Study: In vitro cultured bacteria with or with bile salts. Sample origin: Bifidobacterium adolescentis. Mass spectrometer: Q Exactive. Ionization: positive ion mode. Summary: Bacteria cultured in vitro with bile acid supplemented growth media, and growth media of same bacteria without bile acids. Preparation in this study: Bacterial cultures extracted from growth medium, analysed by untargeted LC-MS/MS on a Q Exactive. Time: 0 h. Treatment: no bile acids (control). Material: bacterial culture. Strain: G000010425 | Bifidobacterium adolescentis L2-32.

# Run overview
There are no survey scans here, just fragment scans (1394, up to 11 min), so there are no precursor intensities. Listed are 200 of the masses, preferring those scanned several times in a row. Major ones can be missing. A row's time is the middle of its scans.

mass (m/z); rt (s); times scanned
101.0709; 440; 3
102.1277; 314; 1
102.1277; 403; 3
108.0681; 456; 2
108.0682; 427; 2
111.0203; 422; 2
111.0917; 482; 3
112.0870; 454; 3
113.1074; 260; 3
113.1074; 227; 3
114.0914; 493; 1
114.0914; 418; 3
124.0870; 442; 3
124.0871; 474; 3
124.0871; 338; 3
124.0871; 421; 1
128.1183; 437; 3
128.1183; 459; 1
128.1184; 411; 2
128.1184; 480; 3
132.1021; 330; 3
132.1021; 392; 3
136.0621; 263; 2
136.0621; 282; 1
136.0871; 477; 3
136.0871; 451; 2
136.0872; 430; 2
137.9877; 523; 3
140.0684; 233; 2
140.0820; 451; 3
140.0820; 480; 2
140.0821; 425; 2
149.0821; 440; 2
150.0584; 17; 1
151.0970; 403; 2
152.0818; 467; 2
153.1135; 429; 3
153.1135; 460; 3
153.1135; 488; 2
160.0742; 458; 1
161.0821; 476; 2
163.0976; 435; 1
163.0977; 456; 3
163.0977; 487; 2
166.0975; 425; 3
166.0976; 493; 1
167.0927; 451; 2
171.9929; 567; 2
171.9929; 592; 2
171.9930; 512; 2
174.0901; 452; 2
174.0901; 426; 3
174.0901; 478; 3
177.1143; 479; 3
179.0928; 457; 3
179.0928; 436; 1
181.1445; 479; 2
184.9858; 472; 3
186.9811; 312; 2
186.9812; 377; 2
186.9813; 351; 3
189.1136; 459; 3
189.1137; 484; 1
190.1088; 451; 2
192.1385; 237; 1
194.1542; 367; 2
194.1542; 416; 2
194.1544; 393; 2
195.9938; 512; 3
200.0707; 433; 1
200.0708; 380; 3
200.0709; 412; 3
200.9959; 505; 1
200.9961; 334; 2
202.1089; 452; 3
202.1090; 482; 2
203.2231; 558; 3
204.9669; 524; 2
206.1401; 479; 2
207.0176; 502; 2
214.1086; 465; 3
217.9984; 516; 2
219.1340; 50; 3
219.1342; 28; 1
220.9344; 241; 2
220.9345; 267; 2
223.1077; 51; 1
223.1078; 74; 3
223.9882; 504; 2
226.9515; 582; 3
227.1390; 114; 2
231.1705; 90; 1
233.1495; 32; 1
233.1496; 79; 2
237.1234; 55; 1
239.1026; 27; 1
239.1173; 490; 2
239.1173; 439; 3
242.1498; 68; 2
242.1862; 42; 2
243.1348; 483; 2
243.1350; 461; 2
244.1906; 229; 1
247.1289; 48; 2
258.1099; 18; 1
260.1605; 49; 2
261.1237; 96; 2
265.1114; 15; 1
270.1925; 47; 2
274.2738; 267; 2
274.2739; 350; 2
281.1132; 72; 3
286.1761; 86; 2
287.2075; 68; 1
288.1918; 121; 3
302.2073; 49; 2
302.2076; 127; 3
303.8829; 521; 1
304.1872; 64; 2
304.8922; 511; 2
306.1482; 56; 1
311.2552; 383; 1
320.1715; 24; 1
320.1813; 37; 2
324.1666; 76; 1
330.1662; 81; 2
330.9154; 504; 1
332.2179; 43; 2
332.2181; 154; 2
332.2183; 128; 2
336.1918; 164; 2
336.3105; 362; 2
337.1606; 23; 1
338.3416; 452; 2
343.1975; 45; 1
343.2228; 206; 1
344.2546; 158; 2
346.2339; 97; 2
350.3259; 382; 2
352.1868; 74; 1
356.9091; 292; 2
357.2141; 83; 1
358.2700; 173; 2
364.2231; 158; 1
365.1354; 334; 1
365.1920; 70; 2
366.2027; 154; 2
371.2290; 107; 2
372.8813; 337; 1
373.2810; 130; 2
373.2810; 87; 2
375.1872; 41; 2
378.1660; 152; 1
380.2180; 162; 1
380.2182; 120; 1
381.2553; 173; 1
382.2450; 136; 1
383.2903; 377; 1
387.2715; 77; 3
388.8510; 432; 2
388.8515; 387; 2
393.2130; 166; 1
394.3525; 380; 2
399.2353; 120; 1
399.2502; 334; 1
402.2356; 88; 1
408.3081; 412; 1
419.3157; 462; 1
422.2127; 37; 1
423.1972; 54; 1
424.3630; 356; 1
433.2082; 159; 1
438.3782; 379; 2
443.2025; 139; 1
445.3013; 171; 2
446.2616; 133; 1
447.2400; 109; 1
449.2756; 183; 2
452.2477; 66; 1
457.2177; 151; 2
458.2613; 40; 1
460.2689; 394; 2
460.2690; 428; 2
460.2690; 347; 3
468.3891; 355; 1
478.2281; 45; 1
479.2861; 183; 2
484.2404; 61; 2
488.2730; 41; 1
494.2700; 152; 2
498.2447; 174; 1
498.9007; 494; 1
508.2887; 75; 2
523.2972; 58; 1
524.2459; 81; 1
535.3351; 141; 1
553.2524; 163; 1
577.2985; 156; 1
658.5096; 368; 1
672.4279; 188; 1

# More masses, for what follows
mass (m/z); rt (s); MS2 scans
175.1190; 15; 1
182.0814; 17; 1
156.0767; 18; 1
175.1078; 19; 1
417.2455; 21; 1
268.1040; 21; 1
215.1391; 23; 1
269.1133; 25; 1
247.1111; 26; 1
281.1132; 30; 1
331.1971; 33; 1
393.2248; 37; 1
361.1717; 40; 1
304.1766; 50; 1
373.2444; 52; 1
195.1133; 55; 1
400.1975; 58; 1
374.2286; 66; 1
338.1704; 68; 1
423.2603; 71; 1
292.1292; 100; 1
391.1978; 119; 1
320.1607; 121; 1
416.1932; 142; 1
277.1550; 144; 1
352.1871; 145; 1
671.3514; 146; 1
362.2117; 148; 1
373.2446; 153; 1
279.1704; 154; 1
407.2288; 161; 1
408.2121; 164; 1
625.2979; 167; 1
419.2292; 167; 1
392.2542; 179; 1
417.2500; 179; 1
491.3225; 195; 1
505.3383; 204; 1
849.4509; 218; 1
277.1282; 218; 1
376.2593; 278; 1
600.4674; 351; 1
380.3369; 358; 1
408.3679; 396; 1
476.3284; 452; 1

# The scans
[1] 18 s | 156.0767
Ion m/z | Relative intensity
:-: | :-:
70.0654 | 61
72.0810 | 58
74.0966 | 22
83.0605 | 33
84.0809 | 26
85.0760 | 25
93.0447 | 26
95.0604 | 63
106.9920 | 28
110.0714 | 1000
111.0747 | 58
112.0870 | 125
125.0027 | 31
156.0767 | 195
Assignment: histidine, C6H9N3O2, [M+H]+, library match (level 2). SMILES NC(Cc1c[nH]cn1)C(=O)O.
Assigned peaks:
- 70.0654 = C4H8N+ (C2H2N2O2 lost)
- 83.0605 = C4H7N2+ from *Cc1c[nH]cn1
- 95.0604 = C5H7N2+ (CH3NO2 lost)
- 110.0714 = C5H8N3+ histidine immonium
- 112.0870 = C5H10N3+ (CO2 lost)
- 156.0767 = C6H10N3O2+ (precursor)

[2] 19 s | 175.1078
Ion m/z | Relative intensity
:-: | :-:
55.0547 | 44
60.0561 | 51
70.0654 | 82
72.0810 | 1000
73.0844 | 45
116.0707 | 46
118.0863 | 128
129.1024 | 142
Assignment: [M+H]+ of C7H14N2O3; probably Gly-Val, CC(C)C(NC(=O)CN)C(=O)O or a near isomer. (p = 0.80).
Assigned peaks:
- 55.0547 = C4H7+ (C3H8N2O3 lost)
- 70.0654 = C4H8N+ (C3H7NO3 lost)
- 72.0810 = C4H10N+ (C3H5NO3 lost)
- 116.0707 = C5H10NO2+ (C2H5NO lost)
- 118.0863 = C5H12NO2+ (C2H3NO lost)
- 129.1024 = C6H13N2O+ (CH2O2 lost)

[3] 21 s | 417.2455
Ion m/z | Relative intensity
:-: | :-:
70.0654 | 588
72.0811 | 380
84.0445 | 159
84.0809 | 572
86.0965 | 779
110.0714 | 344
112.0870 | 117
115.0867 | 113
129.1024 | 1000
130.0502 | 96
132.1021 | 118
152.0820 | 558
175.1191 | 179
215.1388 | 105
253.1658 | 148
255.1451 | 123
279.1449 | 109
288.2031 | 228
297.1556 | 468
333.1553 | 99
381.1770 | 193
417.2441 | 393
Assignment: Tentatively Ile-Arg-Glu, CCC(C)C(N)C(=O)NC(CCCN=C(N)N)C(=O)NC(CCC(=O)O)C(=O)O or a related isomer (C17H32N6O6, [M+H]+). (p = 0.51).
Assigned peaks:
- 70.0654 = C4H8N+
- 72.0811 = C4H10N+
- 84.0445 = C4H6NO+
- 84.0809 = C5H10N+
- 86.0965 = C5H12N+
- 110.0714 = C5H8N3+
- 112.0870 = C5H10N3+
- 115.0867 = C5H11N2O+
- 129.1024 = C6H13N2O+
- 130.0502 = C5H8NO3+
- 132.1021 = C6H14NO2+
- 152.0820 = C7H10N3O+
- 175.1191 = C6H15N4O2+
- 215.1388 = C10H19N2O3+
- 253.1658 = C12H21N4O2+ (C5H12N2O4 lost)
- 255.1451 = C11H19N4O3+ (C6H14N2O3 lost)
- 288.2031 = C12H26N5O3+ (C5H7NO3 lost)
- 297.1556 = C13H21N4O4+ (C4H12N2O2 lost)
- 417.2441 = C17H33N6O6+ (precursor)

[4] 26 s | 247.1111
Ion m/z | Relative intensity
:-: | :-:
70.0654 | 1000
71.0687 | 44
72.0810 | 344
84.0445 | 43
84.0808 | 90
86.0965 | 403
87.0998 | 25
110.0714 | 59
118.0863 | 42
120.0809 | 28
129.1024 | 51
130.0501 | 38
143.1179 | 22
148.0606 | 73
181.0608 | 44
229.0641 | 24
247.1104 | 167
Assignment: [M+H]+ of C10H18N2O3S; probably Prolyl-Methionine, CSCCC(NC(=O)C1CCCN1)C(=O)O or a near isomer. (p = 0.74).
Assigned peaks:
- 70.0654 = C4H8N+ (C6H11NO3S lost)
- 72.0810 = C4H10N+ (C6H9NO3S lost)
- 84.0445 = C4H6NO+ (C6H13NO2S lost)
- 84.0808 = C5H10N+ (C5H9NO3S lost)
- 86.0965 = C5H12N+ (C5H7NO3S lost)
- 118.0863 = C5H12NO2+ (C5H7NOS lost)
- 129.1024 = C6H13N2O+ (C4H6O2S lost)
- 247.1104 = C10H19N2O3S+ (precursor)

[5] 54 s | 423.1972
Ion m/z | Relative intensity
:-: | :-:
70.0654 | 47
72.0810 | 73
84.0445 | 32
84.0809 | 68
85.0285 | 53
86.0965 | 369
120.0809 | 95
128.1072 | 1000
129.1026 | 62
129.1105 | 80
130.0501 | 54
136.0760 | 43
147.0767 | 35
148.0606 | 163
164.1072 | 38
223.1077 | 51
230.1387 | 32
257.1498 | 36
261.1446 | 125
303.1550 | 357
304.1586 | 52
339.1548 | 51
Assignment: Tentatively N-Fructosyl isoleucylglutamate, CCC(C)C(NCC1(O)OCC(O)C(O)C1O)C(=O)NC(CCC(=O)O)C(=O)O or a related isomer (C17H30N2O10, [M+H]+). (p = 0.55).
Assigned peaks:
- 70.0654 = C4H8N+
- 72.0810 = C4H10N+
- 84.0809 = C5H10N+
- 85.0285 = C4H5O2+
- 86.0965 = C5H12N+
- 120.0809 = C8H10N+
- 128.1072 = C7H14NO+
- 129.1026 = C6H13N2O+
- 130.0501 = C5H8NO3+
- 136.0760 = C8H10NO+
- 148.0606 = C5H10NO4+
- 223.1077 = C11H15N2O3+
- 261.1446 = C11H21N2O5+ (C6H10O5 lost)
- 303.1550 = C13H23N2O6+ (C4H8O4 lost)
- 339.1548 = C16H23N2O6+
Ranked candidates for C17H30N2O10 [M+H]+:
- N-Fructosyl isoleucylglutamate, CCC(C)C(NCC1(O)OCC(O)C(O)C1O)C(=O)NC(CCC(=O)O)C(=O)O, p=0.17
- none of these, p=0.83

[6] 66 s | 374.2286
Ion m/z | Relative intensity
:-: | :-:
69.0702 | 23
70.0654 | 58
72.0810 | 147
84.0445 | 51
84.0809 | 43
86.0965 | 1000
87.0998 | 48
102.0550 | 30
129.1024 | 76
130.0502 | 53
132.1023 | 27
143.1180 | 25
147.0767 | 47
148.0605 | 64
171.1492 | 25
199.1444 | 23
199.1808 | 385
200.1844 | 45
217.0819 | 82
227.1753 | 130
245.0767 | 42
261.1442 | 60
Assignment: Tentatively Ile-Ile-Glu, CCC(C)C(N)C(=O)NC(C(=O)NC(CCC(=O)O)C(=O)O)C(C)CC or a related isomer (C17H31N3O6, [M+H]+). (p = 0.51).
Assigned peaks:
- 70.0654 = C4H8N+
- 72.0810 = C4H10N+
- 84.0445 = C4H6NO+
- 84.0809 = C5H10N+
- 86.0965 = C5H12N+
- 129.1024 = C6H13N2O+
- 130.0502 = C5H8NO3+
- 147.0767 = C5H11N2O3+
- 148.0605 = C5H10NO4+
- 199.1808 = C11H23N2O+ (C6H9NO5 lost)
- 217.0819 = C8H13N2O5+ (C9H19NO lost)
- 227.1753 = C12H23N2O2+ (C5H9NO4 lost)
- 245.0767 = C9H13N2O6+ (C8H19N lost)
- 261.1442 = C11H21N2O5+ (C6H11NO lost)
Ranked candidates for C17H31N3O6 [M+H]+:
- Ile-Ile-Glu, CCC(C)C(N)C(=O)NC(C(=O)NC(CCC(=O)O)C(=O)O)C(C)CC, p=0.16
- Leu-Leu-Glu, CC(C)CC(N)C(=O)NC(CC(C)C)C(=O)NC(CCC(=O)O)C(=O)O, p=0.10
- Ile-Leu-Glu, CCC(C)C(N)C(=O)NC(CC(C)C)C(=O)NC(CCC(=O)O)C(=O)O, p=0.07
- Leu-Ile-Glu, CCC(C)C(NC(=O)C(N)CC(C)C)C(=O)NC(CCC(=O)O)C(=O)O, p=0.05
- none of these, p=0.62

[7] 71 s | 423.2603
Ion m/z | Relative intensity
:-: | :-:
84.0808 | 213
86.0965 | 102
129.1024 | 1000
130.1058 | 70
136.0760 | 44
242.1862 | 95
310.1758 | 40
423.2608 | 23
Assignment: Tentatively Lys-Leu-Tyr, CC(C)CC(NC(=O)C(N)CCCCN)C(=O)NC(Cc1ccc(O)cc1)C(=O)O or a related isomer (C21H34N4O5, [M+H]+). (p = 0.53).
Assigned peaks:
- 84.0808 = C5H10N+
- 86.0965 = C5H12N+
- 129.1024 = C6H13N2O+
- 136.0760 = C8H10NO+
- 242.1862 = C12H24N3O2+ (C9H11NO3 lost)
- 310.1758 = C15H24N3O4+ (C6H11NO lost)
- 423.2608 = C21H35N4O5+ (precursor)
Ranked candidates for C21H34N4O5 [M+H]+:
- Lys-Leu-Tyr, CC(C)CC(NC(=O)C(N)CCCCN)C(=O)NC(Cc1ccc(O)cc1)C(=O)O, p=0.24
- Lys-Ile-Tyr, CCC(C)C(NC(=O)C(N)CCCCN)C(=O)NC(Cc1ccc(O)cc1)C(=O)O, p=0.13
- Leu-Lys-Tyr, CC(C)CC(N)C(=O)NC(CCCCN)C(=O)NC(Cc1ccc(O)cc1)C(=O)O, p=0.11
- none of these, p=0.52

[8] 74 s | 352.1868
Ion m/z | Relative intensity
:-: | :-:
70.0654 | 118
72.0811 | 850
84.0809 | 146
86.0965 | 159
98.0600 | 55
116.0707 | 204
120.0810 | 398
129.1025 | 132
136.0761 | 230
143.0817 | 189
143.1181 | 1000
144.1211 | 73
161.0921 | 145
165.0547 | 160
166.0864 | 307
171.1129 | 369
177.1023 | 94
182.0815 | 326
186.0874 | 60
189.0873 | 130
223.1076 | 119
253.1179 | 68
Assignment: Tentatively Ala-Val-Tyr, CC(N)C(=O)NC(C(=O)NC(Cc1ccc(O)cc1)C(=O)O)C(C)C or a related isomer (C17H25N3O5, [M+H]+). (p = 0.50).
Assigned peaks:
- 70.0654 = C4H8N+
- 72.0811 = C4H10N+
- 84.0809 = C5H10N+
- 86.0965 = C5H12N+
- 98.0600 = C5H8NO+
- 116.0707 = C5H10NO2+
- 120.0810 = C8H10N+
- 129.1025 = C6H13N2O+
- 136.0761 = C8H10NO+
- 143.0817 = C6H11N2O2+
- 143.1181 = C7H15N2O+
- 161.0921 = C6H13N2O3+ (C11H13NO2 lost)
- 165.0547 = C9H9O3+ (C8H17N3O2 lost)
- 166.0864 = C9H12NO2+ (C8H14N2O3 lost)
- 171.1129 = C8H15N2O2+ (C9H11NO3 lost)
- 177.1023 = C10H13N2O+ (C7H13NO4 lost)
- 182.0815 = C9H12NO3+ (C8H14N2O2 lost)
- 186.0874 = C7H12N3O3+ (C10H14O2 lost)
- 189.0873 = C7H13N2O4+ (C10H13NO lost)
- 223.1076 = C11H15N2O3+ (C6H11NO2 lost)
- 253.1179 = C12H17N2O4+ (C5H9NO lost)

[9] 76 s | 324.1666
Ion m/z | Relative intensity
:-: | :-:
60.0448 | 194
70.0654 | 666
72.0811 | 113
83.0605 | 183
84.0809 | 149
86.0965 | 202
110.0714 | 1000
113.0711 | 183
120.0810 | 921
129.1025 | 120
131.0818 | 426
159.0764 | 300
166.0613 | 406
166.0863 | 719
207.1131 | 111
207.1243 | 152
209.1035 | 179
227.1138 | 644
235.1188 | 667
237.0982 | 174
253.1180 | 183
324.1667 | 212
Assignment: [M+H]+ of C14H21N5O4; probably CC(NC(=O)C(Cc1cnc[nH]1)NC(=O)C1CCCN1)C(=O)O or a near isomer. A better scan would help confirm this. (p = 0.71).
Assigned peaks:
- 60.0448 = C2H6NO+
- 70.0654 = C4H8N+
- 72.0811 = C4H10N+
- 83.0605 = C4H7N2+
- 84.0809 = C5H10N+
- 86.0965 = C5H12N+
- 110.0714 = C5H8N3+
- 113.0711 = C5H9N2O+
- 120.0810 = C8H10N+
- 129.1025 = C6H13N2O+ (C8H9N3O3 lost)
- 131.0818 = C5H11N2O2+ (C9H11N3O2 lost)
- 159.0764 = C6H11N2O3+ (C8H11N3O lost)
- 166.0613 = C7H8N3O2+ (C7H14N2O2 lost)
- 166.0863 = C9H12NO2+ (C5H10N4O2 lost)
- 207.1131 = C11H15N2O2+ (C3H7N3O2 lost)
- 207.1243 = C10H15N4O+ (C4H7NO3 lost)
- 209.1035 = C9H13N4O2+ (C5H9NO2 lost)
- 227.1138 = C9H15N4O3+ (C5H7NO lost)
- 235.1188 = C11H15N4O2+ (C3H7NO2 lost)
- 237.0982 = C10H13N4O3+ (C4H9NO lost)
- 253.1180 = C12H17N2O4+ (C2H5N3 lost)
- 324.1667 = C14H22N5O4+ (precursor)

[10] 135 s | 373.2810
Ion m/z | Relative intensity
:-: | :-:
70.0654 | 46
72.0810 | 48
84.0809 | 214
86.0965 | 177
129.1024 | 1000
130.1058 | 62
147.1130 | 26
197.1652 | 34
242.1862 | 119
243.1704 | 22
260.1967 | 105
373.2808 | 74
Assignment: Tentatively Lys-Ile-Leu, CCC(C)C(NC(=O)C(N)CCCCN)C(=O)NC(CC(C)C)C(=O)O or a related isomer (C18H36N4O4, [M+H]+). (p = 0.52).
Assigned peaks:
- 70.0654 = C4H8N+
- 72.0810 = C4H10N+
- 84.0809 = C5H10N+
- 86.0965 = C5H12N+
- 129.1024 = C6H13N2O+
- 242.1862 = C12H24N3O2+ (C6H13NO2 lost)
- 260.1967 = C12H26N3O3+ (C6H11NO lost)
- 373.2808 = C18H37N4O4+ (precursor)

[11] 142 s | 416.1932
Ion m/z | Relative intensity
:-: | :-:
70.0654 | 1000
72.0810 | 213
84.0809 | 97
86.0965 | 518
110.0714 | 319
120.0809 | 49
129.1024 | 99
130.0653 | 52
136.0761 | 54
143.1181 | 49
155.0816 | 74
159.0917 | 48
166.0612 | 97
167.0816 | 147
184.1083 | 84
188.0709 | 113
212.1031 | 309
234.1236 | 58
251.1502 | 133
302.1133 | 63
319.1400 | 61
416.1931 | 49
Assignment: Tentatively NC(=O)CC(NC(=O)C1CCCN1)C(=O)NC(Cc1c[nH]c2ccccc12)C(=O)O or a related isomer (C20H25N5O5, [M+H]+). (p = 0.68).
Assigned peaks:
- 70.0654 = C4H8N+
- 72.0810 = C4H10N+
- 84.0809 = C5H10N+
- 86.0965 = C5H12N+
- 110.0714 = C5H8N3+
- 120.0809 = C8H10N+
- 129.1024 = C6H13N2O+
- 130.0653 = C9H8N+
- 136.0761 = C8H10NO+
- 143.1181 = C7H15N2O+
- 155.0816 = C7H11N2O2+
- 159.0917 = C10H11N2+
- 166.0612 = C7H8N3O2+
- 167.0816 = C8H11N2O2+
- 184.1083 = C8H14N3O2+
- 188.0709 = C11H10NO2+
- 212.1031 = C9H14N3O3+
- 234.1236 = C12H16N3O2+ (C8H10N2O3 lost)
- 251.1502 = C12H19N4O2+ (C8H7NO3 lost)
- 302.1133 = C15H16N3O4+ (C5H10N2O lost)
- 319.1400 = C15H19N4O4+ (C5H7NO lost)
- 416.1931 = C20H26N5O5+ (precursor)

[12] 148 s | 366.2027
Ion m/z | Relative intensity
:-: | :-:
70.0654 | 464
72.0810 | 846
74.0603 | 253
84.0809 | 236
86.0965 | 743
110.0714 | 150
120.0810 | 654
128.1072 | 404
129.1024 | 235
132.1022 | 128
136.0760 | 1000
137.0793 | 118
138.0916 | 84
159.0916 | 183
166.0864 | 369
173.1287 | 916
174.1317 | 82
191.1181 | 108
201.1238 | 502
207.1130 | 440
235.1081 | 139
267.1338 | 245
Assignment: Tentatively Ser-Ile-Phe, CCC(C)C(NC(=O)C(N)CO)C(=O)NC(Cc1ccccc1)C(=O)O or a related isomer (C18H27N3O5, [M+H]+). (p = 0.51).
Assigned peaks:
- 70.0654 = C4H8N+
- 72.0810 = C4H10N+
- 74.0603 = C3H8NO+
- 84.0809 = C5H10N+
- 86.0965 = C5H12N+
- 110.0714 = C5H8N3+
- 120.0810 = C8H10N+
- 128.1072 = C7H14NO+
- 129.1024 = C6H13N2O+
- 132.1022 = C6H14NO2+
- 136.0760 = C8H10NO+
- 138.0916 = C8H12NO+
- 159.0916 = C10H11N2+
- 166.0864 = C9H12NO2+
- 173.1287 = C8H17N2O2+ (C10H11NO3 lost)
- 191.1181 = C11H15N2O+ (C7H13NO4 lost)
- 201.1238 = C9H17N2O3+ (C9H11NO2 lost)
- 207.1130 = C11H15N2O2+ (C7H13NO3 lost)
- 235.1081 = C12H15N2O3+ (C6H13NO2 lost)
- 267.1338 = C13H19N2O4+ (C5H9NO lost)

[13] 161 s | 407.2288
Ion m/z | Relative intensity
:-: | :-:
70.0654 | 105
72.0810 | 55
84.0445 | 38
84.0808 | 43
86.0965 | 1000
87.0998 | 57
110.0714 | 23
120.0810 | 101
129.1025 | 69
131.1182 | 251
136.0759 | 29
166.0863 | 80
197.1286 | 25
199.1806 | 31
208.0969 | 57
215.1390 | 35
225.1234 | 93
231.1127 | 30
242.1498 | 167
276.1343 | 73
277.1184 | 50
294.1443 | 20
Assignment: Tentatively Leu-Gln-Phe, CC(C)CC(N)C(=O)NC(CCC(N)=O)C(=O)NC(Cc1ccccc1)C(=O)O or a related isomer (C20H30N4O5, [M+H]+). (p = 0.52).
Assigned peaks:
- 70.0654 = C4H8N+
- 72.0810 = C4H10N+
- 84.0808 = C5H10N+
- 86.0965 = C5H12N+
- 120.0810 = C8H10N+
- 129.1025 = C6H13N2O+
- 131.1182 = C6H15N2O+
- 166.0863 = C9H12NO2+
- 208.0969 = C11H14NO3+ (C9H17N3O2 lost)
- 225.1234 = C11H17N2O3+ (C9H14N2O2 lost)
- 242.1498 = C11H20N3O3+ (C9H11NO2 lost)
- 276.1343 = C14H18N3O3+ (C6H13NO2 lost)
- 277.1184 = C14H17N2O4+ (C6H14N2O lost)

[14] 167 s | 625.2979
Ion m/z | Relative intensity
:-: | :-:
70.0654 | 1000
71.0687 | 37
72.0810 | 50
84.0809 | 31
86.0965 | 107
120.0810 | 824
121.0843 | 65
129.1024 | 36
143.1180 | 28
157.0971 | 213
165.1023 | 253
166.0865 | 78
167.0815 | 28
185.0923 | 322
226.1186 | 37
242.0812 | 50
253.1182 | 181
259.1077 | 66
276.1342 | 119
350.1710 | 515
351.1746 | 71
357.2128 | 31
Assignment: Tentatively NC(=O)CCC(NC(=O)C(N)Cc1ccccc1)C(=O)N1CCCC1C(=O)NC(CO)C(=O)NC(Cc1ccccc1)C(=O)O or a related isomer (C31H40N6O8, [M+H]+). (p = 0.62).
Assigned peaks:
- 70.0654 = C4H8N+
- 72.0810 = C4H10N+
- 86.0965 = C5H12N+
- 120.0810 = C8H10N+
- 157.0971 = C7H13N2O2+
- 165.1023 = C9H13N2O+
- 166.0865 = C9H12NO2+
- 185.0923 = C8H13N2O3+
- 242.0812 = C14H12NO3+
- 253.1182 = C12H17N2O4+
- 259.1077 = C14H15N2O3+
- 276.1342 = C14H18N3O3+
- 350.1710 = C17H24N3O5+

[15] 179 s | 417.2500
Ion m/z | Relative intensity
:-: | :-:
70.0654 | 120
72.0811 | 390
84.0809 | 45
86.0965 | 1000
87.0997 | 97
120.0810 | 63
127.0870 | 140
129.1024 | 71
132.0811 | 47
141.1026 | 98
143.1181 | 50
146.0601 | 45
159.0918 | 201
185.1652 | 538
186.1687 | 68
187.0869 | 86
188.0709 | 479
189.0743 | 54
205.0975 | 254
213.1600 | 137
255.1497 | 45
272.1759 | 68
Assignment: Tentatively CC(C)CC(NC(=O)C(N)C(C)C)C(=O)NC(Cc1c[nH]c2ccccc12)C(=O)O or a related isomer (C22H32N4O4, [M+H]+). (p = 0.52).
Assigned peaks:
- 70.0654 = C4H8N+
- 72.0811 = C4H10N+
- 84.0809 = C5H10N+
- 86.0965 = C5H12N+
- 120.0810 = C8H10N+
- 127.0870 = C6H11N2O+
- 129.1024 = C6H13N2O+
- 132.0811 = C9H10N+
- 141.1026 = C7H13N2O+
- 143.1181 = C7H15N2O+
- 146.0601 = C9H8NO+
- 159.0918 = C10H11N2+
- 185.1652 = C10H21N2O+
- 187.0869 = C11H11N2O+
- 188.0709 = C11H10NO2+
- 205.0975 = C11H13N2O2+
- 213.1600 = C11H21N2O2+
- 255.1497 = C16H19N2O+ (C6H14N2O3 lost)
- 272.1759 = C16H22N3O+ (C6H11NO3 lost)
Ranked candidates for C22H32N4O4 [M+H]+:
- CC(C)CC(NC(=O)C(N)C(C)C)C(=O)NC(Cc1c[nH]c2ccccc12)C(=O)O, p=0.14
- CCC(C)C(NC(=O)C(N)C(C)C)C(=O)NC(Cc1c[nH]c2ccccc12)C(=O)O, p=0.05
- none of these, p=0.81

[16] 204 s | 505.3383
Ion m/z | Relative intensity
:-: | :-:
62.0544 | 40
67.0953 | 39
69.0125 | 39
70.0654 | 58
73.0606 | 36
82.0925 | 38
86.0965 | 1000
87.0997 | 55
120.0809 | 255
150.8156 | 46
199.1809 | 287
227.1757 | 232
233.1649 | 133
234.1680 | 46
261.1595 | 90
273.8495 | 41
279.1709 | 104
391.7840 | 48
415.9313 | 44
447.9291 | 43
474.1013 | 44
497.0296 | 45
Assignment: Tentatively CC(C)CC(N)C(=O)NC(CC(C)C)C(=O)NC(CC(C)C)C(=O)NC(Cc1ccccc1)C(=O)O or a related isomer (C27H44N4O5, [M+H]+). (p = 0.52).
Assigned peaks:
- 70.0654 = C4H8N+
- 86.0965 = C5H12N+
- 120.0809 = C8H10N+
- 199.1809 = C11H23N2O+
- 227.1757 = C12H23N2O2+
- 233.1649 = C14H21N2O+
- 261.1595 = C15H21N2O2+
- 279.1709 = C15H23N2O3+
Ranked candidates for C27H44N4O5 [M+H]+:
- CC(C)CC(N)C(=O)NC(CC(C)C)C(=O)NC(CC(C)C)C(=O)NC(Cc1ccccc1)C(=O)O, p=0.15
- CCC(C)C(N)C(=O)NC(C(=O)NC(C(=O)NC(Cc1ccccc1)C(=O)O)C(C)CC)C(C)CC, p=0.06
- none of these, p=0.79

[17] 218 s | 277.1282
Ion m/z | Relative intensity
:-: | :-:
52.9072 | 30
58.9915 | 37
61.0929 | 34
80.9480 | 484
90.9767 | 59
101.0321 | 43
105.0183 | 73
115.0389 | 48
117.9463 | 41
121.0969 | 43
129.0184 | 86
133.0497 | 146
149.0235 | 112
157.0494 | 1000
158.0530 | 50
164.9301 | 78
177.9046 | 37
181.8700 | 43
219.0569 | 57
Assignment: [M+H]+ of C12H20O7, probably Triethyl citrate, CCOC(=O)CC(O)(CC(=O)OCC)C(=O)OCC. (p = 0.88). Likely class: Carboxylic acids and derivatives. A better scan would help confirm this.
Assigned peaks:
- 105.0183 = C3H5O4+ (C9H16O3 lost)
- 115.0389 = C5H7O3+ (C7H14O4 lost)
- 129.0184 = C5H5O4+ (C7H16O3 lost)
- 133.0497 = C5H9O4+ (C7H12O3 lost)
- 149.0235 = C8H5O3+
- 157.0494 = C7H9O4+ (C5H12O3 lost)
Ranked candidates for C12H20O7 [M+H]+:
- Triethyl citrate, CCOC(=O)CC(O)(CC(=O)OCC)C(=O)OCC, p=0.88
- none of these, p=0.12

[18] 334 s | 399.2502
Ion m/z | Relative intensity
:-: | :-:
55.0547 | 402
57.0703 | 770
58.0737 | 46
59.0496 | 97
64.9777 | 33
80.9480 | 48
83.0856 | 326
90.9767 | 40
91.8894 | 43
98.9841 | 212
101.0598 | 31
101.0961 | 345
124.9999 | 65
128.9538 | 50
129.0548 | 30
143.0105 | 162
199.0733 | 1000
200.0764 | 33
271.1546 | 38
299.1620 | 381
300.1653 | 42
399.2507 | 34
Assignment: Tri(butoxyethyl)phosphate, CCCCOCCOP(=O)(OCCOCCCC)OCCOCCCC; C18H39O7P, [M+H]+. No standard was run. (p = 0.96).
Assigned peaks:
- 55.0547 = C4H7+
- 57.0703 = C4H9+ from *CCCC
- 59.0496 = C3H7O+
- 83.0856 = C6H11+
- 98.9841 = H4O4P+
- 101.0961 = C6H13O+ from *CCOCCCC
- 124.9999 = C2H6O4P+
- 143.0105 = C2H8O5P+
- 199.0733 = C6H16O5P+
- 299.1620 = C12H28O6P+ from *OP(=O)(OCCOCCCC)OCCOCCCC
- 399.2507 = C18H40O7P+ (precursor)
Ranked candidates for C18H39O7P [M+H]+:
- Tri(butoxyethyl)phosphate, CCCCOCCOP(=O)(OCCOCCCC)OCCOCCCC, p=0.96
- none of these, p=0.04

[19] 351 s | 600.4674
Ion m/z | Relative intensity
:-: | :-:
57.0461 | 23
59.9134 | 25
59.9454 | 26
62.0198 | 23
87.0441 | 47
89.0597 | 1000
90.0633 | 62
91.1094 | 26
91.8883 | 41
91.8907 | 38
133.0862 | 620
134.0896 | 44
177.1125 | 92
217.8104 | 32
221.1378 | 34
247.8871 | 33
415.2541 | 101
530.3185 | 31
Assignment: [M+NH4]+ of C30H62O10; probably Polidocanol, CCCCCCCCCCCCOCCOCCOCCOCCOCCOCCOCCOCCOCCO or a near isomer. (p = 0.84). Likely class: Organooxygen compounds.
Assigned peaks:
- 87.0441 = C4H7O2+
- 89.0597 = C4H9O2+
- 133.0862 = C6H13O3+
- 177.1125 = C8H17O4+
- 415.2541 = C18H39O10+ (C12H27N lost)

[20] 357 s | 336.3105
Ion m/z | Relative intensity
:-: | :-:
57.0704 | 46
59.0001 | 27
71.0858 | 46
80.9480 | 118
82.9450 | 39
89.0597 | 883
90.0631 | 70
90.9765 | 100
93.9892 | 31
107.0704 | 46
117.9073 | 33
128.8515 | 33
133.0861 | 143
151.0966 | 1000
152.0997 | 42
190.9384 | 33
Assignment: [M+NH4]+ of C18H38O4; probably Triethylene Glycol Monododecyl Ether, CCCCCCCCCCCCOCCOCCOCCO or a near isomer. (p = 0.78).
Assigned peaks:
- 57.0704 = C4H9+
- 71.0858 = C5H11+
- 107.0704 = C4H11O3+
- 151.0966 = C6H15O4+ (C12H27N lost)

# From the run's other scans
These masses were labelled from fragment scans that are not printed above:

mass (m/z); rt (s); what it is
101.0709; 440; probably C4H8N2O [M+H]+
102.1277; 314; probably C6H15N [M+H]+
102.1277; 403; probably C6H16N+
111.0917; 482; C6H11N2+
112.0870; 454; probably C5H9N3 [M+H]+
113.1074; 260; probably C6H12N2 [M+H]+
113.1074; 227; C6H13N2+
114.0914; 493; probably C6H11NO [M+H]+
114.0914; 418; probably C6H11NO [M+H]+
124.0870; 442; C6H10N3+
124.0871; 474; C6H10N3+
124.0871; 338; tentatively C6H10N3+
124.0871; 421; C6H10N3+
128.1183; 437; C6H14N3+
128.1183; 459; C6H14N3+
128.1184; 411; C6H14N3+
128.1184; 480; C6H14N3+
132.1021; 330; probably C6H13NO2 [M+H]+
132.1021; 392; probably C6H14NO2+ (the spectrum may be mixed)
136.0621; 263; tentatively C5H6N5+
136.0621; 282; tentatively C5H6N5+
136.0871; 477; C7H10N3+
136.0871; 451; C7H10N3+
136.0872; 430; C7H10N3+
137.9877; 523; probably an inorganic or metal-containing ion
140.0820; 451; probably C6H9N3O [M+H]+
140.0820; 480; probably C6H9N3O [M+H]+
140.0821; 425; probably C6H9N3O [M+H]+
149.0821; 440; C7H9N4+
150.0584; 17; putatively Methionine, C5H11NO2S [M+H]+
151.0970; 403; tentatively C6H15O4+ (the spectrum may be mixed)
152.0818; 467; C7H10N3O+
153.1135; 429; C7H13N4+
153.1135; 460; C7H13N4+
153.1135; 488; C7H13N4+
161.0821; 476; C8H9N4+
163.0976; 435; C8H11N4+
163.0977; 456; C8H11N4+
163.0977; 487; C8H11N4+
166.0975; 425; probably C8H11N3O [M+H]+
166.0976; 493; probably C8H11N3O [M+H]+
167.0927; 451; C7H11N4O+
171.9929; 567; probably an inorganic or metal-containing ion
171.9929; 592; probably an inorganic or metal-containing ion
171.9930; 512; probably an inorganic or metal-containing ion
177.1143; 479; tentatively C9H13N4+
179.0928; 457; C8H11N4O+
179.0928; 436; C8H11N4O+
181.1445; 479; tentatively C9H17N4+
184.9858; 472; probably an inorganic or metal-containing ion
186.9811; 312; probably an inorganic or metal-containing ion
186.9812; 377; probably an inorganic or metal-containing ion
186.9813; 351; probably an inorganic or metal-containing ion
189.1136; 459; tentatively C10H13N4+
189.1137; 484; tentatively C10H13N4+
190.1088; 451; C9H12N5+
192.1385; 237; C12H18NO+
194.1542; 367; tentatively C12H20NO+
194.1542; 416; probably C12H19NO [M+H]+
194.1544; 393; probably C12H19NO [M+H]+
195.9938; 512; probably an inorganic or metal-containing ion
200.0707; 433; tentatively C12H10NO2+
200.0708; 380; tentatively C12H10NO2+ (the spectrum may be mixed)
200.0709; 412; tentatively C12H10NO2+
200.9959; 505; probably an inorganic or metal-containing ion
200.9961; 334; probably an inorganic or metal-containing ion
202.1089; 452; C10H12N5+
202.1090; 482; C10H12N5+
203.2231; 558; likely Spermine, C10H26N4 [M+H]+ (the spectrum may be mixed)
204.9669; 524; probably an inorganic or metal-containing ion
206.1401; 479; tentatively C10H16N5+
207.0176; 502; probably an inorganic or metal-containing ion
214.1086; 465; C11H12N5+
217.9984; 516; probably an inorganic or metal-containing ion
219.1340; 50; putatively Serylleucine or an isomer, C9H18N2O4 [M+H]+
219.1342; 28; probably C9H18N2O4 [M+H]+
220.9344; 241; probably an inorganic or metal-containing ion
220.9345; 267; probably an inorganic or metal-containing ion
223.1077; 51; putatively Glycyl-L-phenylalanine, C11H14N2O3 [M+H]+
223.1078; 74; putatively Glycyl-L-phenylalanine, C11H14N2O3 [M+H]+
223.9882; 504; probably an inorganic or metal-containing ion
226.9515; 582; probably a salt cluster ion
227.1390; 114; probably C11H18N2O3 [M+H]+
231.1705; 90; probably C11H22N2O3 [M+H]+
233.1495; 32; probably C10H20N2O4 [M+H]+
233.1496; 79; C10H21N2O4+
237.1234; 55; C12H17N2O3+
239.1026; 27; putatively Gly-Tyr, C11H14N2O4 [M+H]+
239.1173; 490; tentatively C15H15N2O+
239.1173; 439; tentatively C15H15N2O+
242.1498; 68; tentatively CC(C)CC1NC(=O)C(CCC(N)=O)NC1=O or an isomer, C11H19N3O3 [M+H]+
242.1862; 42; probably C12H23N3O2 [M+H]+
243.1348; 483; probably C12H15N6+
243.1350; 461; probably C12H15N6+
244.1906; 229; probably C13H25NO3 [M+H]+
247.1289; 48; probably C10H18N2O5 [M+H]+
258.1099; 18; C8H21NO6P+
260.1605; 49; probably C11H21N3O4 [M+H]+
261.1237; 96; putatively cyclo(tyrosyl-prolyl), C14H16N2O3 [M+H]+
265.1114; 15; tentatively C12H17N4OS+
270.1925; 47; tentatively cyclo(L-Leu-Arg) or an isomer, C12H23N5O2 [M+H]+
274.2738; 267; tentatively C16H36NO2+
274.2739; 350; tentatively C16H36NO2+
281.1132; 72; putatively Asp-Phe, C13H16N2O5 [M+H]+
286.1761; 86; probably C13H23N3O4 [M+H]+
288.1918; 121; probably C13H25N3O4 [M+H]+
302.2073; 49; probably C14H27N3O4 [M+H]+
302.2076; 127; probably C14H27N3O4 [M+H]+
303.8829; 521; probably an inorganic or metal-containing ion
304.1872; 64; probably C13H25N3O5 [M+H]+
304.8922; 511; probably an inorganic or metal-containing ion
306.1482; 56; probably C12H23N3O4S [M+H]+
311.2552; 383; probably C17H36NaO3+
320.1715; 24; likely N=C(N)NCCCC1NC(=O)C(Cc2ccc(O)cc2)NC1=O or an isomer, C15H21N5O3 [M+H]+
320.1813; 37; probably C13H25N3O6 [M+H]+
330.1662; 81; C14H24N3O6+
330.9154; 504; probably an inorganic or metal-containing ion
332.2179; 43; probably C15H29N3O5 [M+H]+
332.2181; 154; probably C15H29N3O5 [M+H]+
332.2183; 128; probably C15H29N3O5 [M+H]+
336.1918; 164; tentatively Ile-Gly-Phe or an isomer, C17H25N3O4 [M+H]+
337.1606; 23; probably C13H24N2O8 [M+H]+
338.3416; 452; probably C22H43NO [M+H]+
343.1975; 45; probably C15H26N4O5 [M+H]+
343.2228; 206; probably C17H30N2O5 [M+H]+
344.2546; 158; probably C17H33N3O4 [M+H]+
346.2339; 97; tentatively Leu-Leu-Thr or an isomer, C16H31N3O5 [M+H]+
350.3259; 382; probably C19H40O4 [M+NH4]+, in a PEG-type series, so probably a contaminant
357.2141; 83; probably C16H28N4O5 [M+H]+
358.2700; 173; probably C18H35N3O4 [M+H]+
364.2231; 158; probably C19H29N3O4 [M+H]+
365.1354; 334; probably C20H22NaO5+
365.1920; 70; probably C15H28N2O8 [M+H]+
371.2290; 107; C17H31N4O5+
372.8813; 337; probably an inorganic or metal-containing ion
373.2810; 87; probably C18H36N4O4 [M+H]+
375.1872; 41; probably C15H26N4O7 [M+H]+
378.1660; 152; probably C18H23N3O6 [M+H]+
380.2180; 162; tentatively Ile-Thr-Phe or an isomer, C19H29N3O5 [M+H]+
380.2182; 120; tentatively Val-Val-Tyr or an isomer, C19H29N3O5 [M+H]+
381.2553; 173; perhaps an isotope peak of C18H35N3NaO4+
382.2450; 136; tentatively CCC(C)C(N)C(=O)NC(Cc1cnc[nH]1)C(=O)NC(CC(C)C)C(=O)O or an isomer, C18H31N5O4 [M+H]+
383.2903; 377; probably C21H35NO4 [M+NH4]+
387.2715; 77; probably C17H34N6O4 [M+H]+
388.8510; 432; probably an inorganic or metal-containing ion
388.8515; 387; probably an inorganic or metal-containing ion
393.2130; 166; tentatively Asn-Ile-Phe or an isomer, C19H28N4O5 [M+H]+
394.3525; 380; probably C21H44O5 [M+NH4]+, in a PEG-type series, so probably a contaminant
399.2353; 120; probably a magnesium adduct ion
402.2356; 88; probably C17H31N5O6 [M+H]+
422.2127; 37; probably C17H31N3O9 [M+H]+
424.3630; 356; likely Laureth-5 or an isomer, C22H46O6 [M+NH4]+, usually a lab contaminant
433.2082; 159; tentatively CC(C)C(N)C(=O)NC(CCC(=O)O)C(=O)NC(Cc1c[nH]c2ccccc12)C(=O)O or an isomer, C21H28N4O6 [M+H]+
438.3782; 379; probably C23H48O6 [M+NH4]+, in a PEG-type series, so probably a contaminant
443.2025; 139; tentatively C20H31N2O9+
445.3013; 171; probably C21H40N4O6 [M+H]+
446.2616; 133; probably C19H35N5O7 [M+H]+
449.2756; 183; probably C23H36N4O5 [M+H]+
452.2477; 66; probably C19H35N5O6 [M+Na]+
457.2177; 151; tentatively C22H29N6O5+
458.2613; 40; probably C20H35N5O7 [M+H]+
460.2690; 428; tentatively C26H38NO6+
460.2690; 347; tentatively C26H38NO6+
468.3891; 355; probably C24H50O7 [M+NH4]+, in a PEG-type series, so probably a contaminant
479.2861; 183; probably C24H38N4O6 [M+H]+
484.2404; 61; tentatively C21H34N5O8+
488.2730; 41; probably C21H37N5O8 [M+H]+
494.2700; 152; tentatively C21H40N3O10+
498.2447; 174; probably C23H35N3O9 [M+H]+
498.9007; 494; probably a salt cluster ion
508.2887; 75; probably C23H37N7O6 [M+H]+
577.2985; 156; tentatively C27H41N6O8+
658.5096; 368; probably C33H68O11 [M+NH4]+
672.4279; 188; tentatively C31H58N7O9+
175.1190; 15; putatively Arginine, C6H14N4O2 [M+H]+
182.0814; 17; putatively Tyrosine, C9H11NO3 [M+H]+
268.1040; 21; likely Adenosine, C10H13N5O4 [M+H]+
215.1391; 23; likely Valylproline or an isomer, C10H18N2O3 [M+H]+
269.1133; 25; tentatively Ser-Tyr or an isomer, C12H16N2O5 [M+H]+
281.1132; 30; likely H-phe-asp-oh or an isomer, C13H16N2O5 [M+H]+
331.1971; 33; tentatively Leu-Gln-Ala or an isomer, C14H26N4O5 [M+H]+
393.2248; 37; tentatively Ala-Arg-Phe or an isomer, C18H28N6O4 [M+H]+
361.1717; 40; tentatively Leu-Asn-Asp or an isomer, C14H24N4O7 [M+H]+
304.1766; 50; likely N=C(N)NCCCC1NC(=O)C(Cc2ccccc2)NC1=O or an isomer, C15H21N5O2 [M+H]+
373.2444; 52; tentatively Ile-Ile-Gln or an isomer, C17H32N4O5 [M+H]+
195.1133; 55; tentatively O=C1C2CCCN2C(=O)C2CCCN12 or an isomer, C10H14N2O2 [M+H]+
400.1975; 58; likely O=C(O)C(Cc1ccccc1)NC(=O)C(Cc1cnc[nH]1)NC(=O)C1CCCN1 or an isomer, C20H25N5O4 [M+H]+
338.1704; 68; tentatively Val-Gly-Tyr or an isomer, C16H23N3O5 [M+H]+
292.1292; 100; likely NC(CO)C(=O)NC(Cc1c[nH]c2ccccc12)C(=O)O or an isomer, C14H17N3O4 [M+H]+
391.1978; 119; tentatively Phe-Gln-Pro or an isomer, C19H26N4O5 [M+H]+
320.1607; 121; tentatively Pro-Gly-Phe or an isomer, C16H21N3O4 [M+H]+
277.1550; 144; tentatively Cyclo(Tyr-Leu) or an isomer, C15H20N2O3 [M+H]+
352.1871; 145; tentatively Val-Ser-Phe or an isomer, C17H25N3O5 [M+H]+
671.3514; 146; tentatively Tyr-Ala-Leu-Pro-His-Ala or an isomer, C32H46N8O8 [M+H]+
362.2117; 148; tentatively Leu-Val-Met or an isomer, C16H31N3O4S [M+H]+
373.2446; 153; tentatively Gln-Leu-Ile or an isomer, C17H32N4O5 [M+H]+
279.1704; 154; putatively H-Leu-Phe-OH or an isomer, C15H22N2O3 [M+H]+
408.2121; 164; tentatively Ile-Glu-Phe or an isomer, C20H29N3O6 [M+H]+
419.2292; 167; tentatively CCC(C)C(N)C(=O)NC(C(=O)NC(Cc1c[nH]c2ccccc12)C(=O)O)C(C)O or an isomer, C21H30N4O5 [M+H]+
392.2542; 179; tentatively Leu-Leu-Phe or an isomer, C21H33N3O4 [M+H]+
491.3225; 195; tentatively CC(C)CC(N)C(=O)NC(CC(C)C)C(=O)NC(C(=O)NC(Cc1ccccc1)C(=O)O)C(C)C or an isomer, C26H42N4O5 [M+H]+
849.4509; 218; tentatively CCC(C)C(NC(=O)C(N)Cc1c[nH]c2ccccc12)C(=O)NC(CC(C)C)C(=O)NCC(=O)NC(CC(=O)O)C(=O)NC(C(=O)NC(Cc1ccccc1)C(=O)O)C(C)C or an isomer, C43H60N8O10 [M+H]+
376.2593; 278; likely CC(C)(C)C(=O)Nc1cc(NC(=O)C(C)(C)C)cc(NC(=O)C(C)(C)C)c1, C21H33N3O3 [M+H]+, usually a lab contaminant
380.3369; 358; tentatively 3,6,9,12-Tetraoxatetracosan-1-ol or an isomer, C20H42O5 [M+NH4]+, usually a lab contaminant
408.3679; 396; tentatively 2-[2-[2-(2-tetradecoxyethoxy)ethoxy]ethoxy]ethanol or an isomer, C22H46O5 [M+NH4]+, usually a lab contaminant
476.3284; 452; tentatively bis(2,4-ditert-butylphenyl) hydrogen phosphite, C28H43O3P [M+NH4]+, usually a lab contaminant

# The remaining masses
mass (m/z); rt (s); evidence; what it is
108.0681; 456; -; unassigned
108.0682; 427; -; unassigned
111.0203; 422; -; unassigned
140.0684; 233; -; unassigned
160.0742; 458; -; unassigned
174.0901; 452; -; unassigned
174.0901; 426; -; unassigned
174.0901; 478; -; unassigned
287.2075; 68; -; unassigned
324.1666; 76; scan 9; likely CC(NC(=O)C(Cc1cnc[nH]1)NC(=O)C1CCCN1)C(=O)O or an isomer, C14H21N5O4 [M+H]+
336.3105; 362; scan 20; likely Triethylene Glycol Monododecyl Ether or an isomer, C18H38O4 [M+NH4]+, usually a lab contaminant
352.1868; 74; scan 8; tentatively Ala-Val-Tyr or an isomer, C17H25N3O5 [M+H]+
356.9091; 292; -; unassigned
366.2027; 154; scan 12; tentatively Ser-Ile-Phe or an isomer, C18H27N3O5 [M+H]+
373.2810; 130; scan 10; tentatively Lys-Ile-Leu or an isomer, C18H36N4O4 [M+H]+
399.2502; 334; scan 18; Tri(butoxyethyl)phosphate, C18H39O7P [M+H]+, usually a lab contaminant
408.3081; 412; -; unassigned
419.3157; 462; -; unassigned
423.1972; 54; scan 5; tentatively N-Fructosyl isoleucylglutamate or an isomer, C17H30N2O10 [M+H]+
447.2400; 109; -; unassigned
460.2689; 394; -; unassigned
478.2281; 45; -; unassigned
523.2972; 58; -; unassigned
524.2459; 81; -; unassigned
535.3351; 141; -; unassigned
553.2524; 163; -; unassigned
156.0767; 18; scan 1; putatively histidine, C6H9N3O2 [M+H]+
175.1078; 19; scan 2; likely Gly-Val or an isomer, C7H14N2O3 [M+H]+
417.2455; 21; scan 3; tentatively Ile-Arg-Glu or an isomer, C17H32N6O6 [M+H]+
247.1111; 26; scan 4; likely Prolyl-Methionine or an isomer, C10H18N2O3S [M+H]+
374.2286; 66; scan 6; tentatively Ile-Ile-Glu or an isomer, C17H31N3O6 [M+H]+
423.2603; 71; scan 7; tentatively Lys-Leu-Tyr or an isomer, C21H34N4O5 [M+H]+
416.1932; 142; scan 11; tentatively NC(=O)CC(NC(=O)C1CCCN1)C(=O)NC(Cc1c[nH]c2ccccc12)C(=O)O or an isomer, C20H25N5O5 [M+H]+
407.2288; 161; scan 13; tentatively Leu-Gln-Phe or an isomer, C20H30N4O5 [M+H]+
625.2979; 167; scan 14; tentatively NC(=O)CCC(NC(=O)C(N)Cc1ccccc1)C(=O)N1CCCC1C(=O)NC(CO)C(=O)NC(Cc1ccccc1)C(=O)O or an isomer, C31H40N6O8 [M+H]+
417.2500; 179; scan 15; tentatively CC(C)CC(NC(=O)C(N)C(C)C)C(=O)NC(Cc1c[nH]c2ccccc12)C(=O)O or an isomer, C22H32N4O4 [M+H]+
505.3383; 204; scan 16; tentatively CC(C)CC(N)C(=O)NC(CC(C)C)C(=O)NC(CC(C)C)C(=O)NC(Cc1ccccc1)C(=O)O or an isomer, C27H44N4O5 [M+H]+
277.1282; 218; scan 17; likely Triethyl citrate, C12H20O7 [M+H]+, usually a lab contaminant
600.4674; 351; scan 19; likely Polidocanol or an isomer, C30H62O10 [M+NH4]+, usually a lab contaminant

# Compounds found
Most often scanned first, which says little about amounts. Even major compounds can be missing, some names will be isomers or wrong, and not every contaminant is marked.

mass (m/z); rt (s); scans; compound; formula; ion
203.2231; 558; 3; likely Spermine (the spectrum may be mixed); C10H26N4; [M+H]+
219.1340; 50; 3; putatively Serylleucine or an isomer; C9H18N2O4; [M+H]+
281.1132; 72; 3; putatively Asp-Phe; C13H16N2O5; [M+H]+
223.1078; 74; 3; putatively Glycyl-L-phenylalanine; C11H14N2O3; [M+H]+
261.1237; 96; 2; putatively cyclo(tyrosyl-prolyl); C14H16N2O3; [M+H]+
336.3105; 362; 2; likely Triethylene Glycol Monododecyl Ether or an isomer, usually a lab contaminant; C18H38O4; [M+NH4]+
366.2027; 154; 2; tentatively Ser-Ile-Phe or an isomer; C18H27N3O5; [M+H]+
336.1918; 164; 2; tentatively Ile-Gly-Phe or an isomer; C17H25N3O4; [M+H]+
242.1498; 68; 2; tentatively CC(C)CC1NC(=O)C(CCC(N)=O)NC1=O or an isomer; C11H19N3O3; [M+H]+
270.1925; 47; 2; tentatively cyclo(L-Leu-Arg) or an isomer; C12H23N5O2; [M+H]+
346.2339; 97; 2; tentatively Leu-Leu-Thr or an isomer; C16H31N3O5; [M+H]+
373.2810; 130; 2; tentatively Lys-Ile-Leu or an isomer; C18H36N4O4; [M+H]+
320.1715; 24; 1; likely N=C(N)NCCCC1NC(=O)C(Cc2ccc(O)cc2)NC1=O or an isomer; C15H21N5O3; [M+H]+
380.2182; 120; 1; tentatively Val-Val-Tyr or an isomer; C19H29N3O5; [M+H]+
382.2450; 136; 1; tentatively CCC(C)C(N)C(=O)NC(Cc1cnc[nH]1)C(=O)NC(CC(C)C)C(=O)O or an isomer; C18H31N5O4; [M+H]+
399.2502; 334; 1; Tri(butoxyethyl)phosphate, usually a lab contaminant; C18H39O7P; [M+H]+
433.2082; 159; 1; tentatively CC(C)C(N)C(=O)NC(CCC(=O)O)C(=O)NC(Cc1c[nH]c2ccccc12)C(=O)O or an isomer; C21H28N4O6; [M+H]+
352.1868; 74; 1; tentatively Ala-Val-Tyr or an isomer; C17H25N3O5; [M+H]+
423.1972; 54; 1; tentatively N-Fructosyl isoleucylglutamate or an isomer; C17H30N2O10; [M+H]+
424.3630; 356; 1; likely Laureth-5 or an isomer, usually a lab contaminant; C22H46O6; [M+NH4]+
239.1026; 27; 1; putatively Gly-Tyr; C11H14N2O4; [M+H]+
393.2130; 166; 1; tentatively Asn-Ile-Phe or an isomer; C19H28N4O5; [M+H]+
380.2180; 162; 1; tentatively Ile-Thr-Phe or an isomer; C19H29N3O5; [M+H]+
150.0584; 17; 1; putatively Methionine; C5H11NO2S; [M+H]+
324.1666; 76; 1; likely CC(NC(=O)C(Cc1cnc[nH]1)NC(=O)C1CCCN1)C(=O)O or an isomer; C14H21N5O4; [M+H]+
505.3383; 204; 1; tentatively CC(C)CC(N)C(=O)NC(CC(C)C)C(=O)NC(CC(C)C)C(=O)NC(Cc1ccccc1)C(=O)O or an isomer; C27H44N4O5; [M+H]+
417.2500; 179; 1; tentatively CC(C)CC(NC(=O)C(N)C(C)C)C(=O)NC(Cc1c[nH]c2ccccc12)C(=O)O or an isomer; C22H32N4O4; [M+H]+
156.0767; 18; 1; putatively histidine; C6H9N3O2; [M+H]+
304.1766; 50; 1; likely N=C(N)NCCCC1NC(=O)C(Cc2ccccc2)NC1=O or an isomer; C15H21N5O2; [M+H]+
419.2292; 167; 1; tentatively CCC(C)C(N)C(=O)NC(C(=O)NC(Cc1c[nH]c2ccccc12)C(=O)O)C(C)O or an isomer; C21H30N4O5; [M+H]+
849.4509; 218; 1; tentatively CCC(C)C(NC(=O)C(N)Cc1c[nH]c2ccccc12)C(=O)NC(CC(C)C)C(=O)NCC(=O)NC(CC(=O)O)C(=O)NC(C(=O)NC(Cc1ccccc1)C(=O)O)C(C)C or an isomer; C43H60N8O10; [M+H]+
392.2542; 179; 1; tentatively Leu-Leu-Phe or an isomer; C21H33N3O4; [M+H]+
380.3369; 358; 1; tentatively 3,6,9,12-Tetraoxatetracosan-1-ol or an isomer, usually a lab contaminant; C20H42O5; [M+NH4]+
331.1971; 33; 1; tentatively Leu-Gln-Ala or an isomer; C14H26N4O5; [M+H]+
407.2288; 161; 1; tentatively Leu-Gln-Phe or an isomer; C20H30N4O5; [M+H]+
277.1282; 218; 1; likely Triethyl citrate, usually a lab contaminant; C12H20O7; [M+H]+
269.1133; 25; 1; tentatively Ser-Tyr or an isomer; C12H16N2O5; [M+H]+
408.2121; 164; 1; tentatively Ile-Glu-Phe or an isomer; C20H29N3O6; [M+H]+
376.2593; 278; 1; likely CC(C)(C)C(=O)Nc1cc(NC(=O)C(C)(C)C)cc(NC(=O)C(C)(C)C)c1, usually a lab contaminant; C21H33N3O3; [M+H]+
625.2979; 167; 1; tentatively NC(=O)CCC(NC(=O)C(N)Cc1ccccc1)C(=O)N1CCCC1C(=O)NC(CO)C(=O)NC(Cc1ccccc1)C(=O)O or an isomer; C31H40N6O8; [M+H]+
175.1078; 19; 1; likely Gly-Val or an isomer; C7H14N2O3; [M+H]+
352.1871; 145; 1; tentatively Val-Ser-Phe or an isomer; C17H25N3O5; [M+H]+
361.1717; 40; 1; tentatively Leu-Asn-Asp or an isomer; C14H24N4O7; [M+H]+
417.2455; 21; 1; tentatively Ile-Arg-Glu or an isomer; C17H32N6O6; [M+H]+
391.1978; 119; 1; tentatively Phe-Gln-Pro or an isomer; C19H26N4O5; [M+H]+
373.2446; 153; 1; tentatively Gln-Leu-Ile or an isomer; C17H32N4O5; [M+H]+
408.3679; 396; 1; tentatively 2-[2-[2-(2-tetradecoxyethoxy)ethoxy]ethoxy]ethanol or an isomer, usually a lab contaminant; C22H46O5; [M+NH4]+
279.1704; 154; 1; putatively H-Leu-Phe-OH or an isomer; C15H22N2O3; [M+H]+
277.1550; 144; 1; tentatively Cyclo(Tyr-Leu) or an isomer; C15H20N2O3; [M+H]+
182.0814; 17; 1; putatively Tyrosine; C9H11NO3; [M+H]+
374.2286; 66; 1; tentatively Ile-Ile-Glu or an isomer; C17H31N3O6; [M+H]+
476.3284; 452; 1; tentatively bis(2,4-ditert-butylphenyl) hydrogen phosphite, usually a lab contaminant; C28H43O3P; [M+NH4]+
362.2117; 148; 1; tentatively Leu-Val-Met or an isomer; C16H31N3O4S; [M+H]+
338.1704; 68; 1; tentatively Val-Gly-Tyr or an isomer; C16H23N3O5; [M+H]+
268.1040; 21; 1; likely Adenosine; C10H13N5O4; [M+H]+
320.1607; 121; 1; tentatively Pro-Gly-Phe or an isomer; C16H21N3O4; [M+H]+
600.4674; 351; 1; likely Polidocanol or an isomer, usually a lab contaminant; C30H62O10; [M+NH4]+
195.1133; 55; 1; tentatively O=C1C2CCCN2C(=O)C2CCCN12 or an isomer; C10H14N2O2; [M+H]+
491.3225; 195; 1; tentatively CC(C)CC(N)C(=O)NC(CC(C)C)C(=O)NC(C(=O)NC(Cc1ccccc1)C(=O)O)C(C)C or an isomer; C26H42N4O5; [M+H]+
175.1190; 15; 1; putatively Arginine; C6H14N4O2; [M+H]+
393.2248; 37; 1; tentatively Ala-Arg-Phe or an isomer; C18H28N6O4; [M+H]+
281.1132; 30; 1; likely H-phe-asp-oh or an isomer; C13H16N2O5; [M+H]+
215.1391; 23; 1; likely Valylproline or an isomer; C10H18N2O3; [M+H]+
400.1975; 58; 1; likely O=C(O)C(Cc1ccccc1)NC(=O)C(Cc1cnc[nH]1)NC(=O)C1CCCN1 or an isomer; C20H25N5O4; [M+H]+
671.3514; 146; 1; tentatively Tyr-Ala-Leu-Pro-His-Ala or an isomer; C32H46N8O8; [M+H]+
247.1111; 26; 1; likely Prolyl-Methionine or an isomer; C10H18N2O3S; [M+H]+
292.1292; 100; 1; likely NC(CO)C(=O)NC(Cc1c[nH]c2ccccc12)C(=O)O or an isomer; C14H17N3O4; [M+H]+
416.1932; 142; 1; tentatively NC(=O)CC(NC(=O)C1CCCN1)C(=O)NC(Cc1c[nH]c2ccccc12)C(=O)O or an isomer; C20H25N5O5; [M+H]+
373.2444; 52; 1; tentatively Ile-Ile-Gln or an isomer; C17H32N4O5; [M+H]+
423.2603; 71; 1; tentatively Lys-Leu-Tyr or an isomer; C21H34N4O5; [M+H]+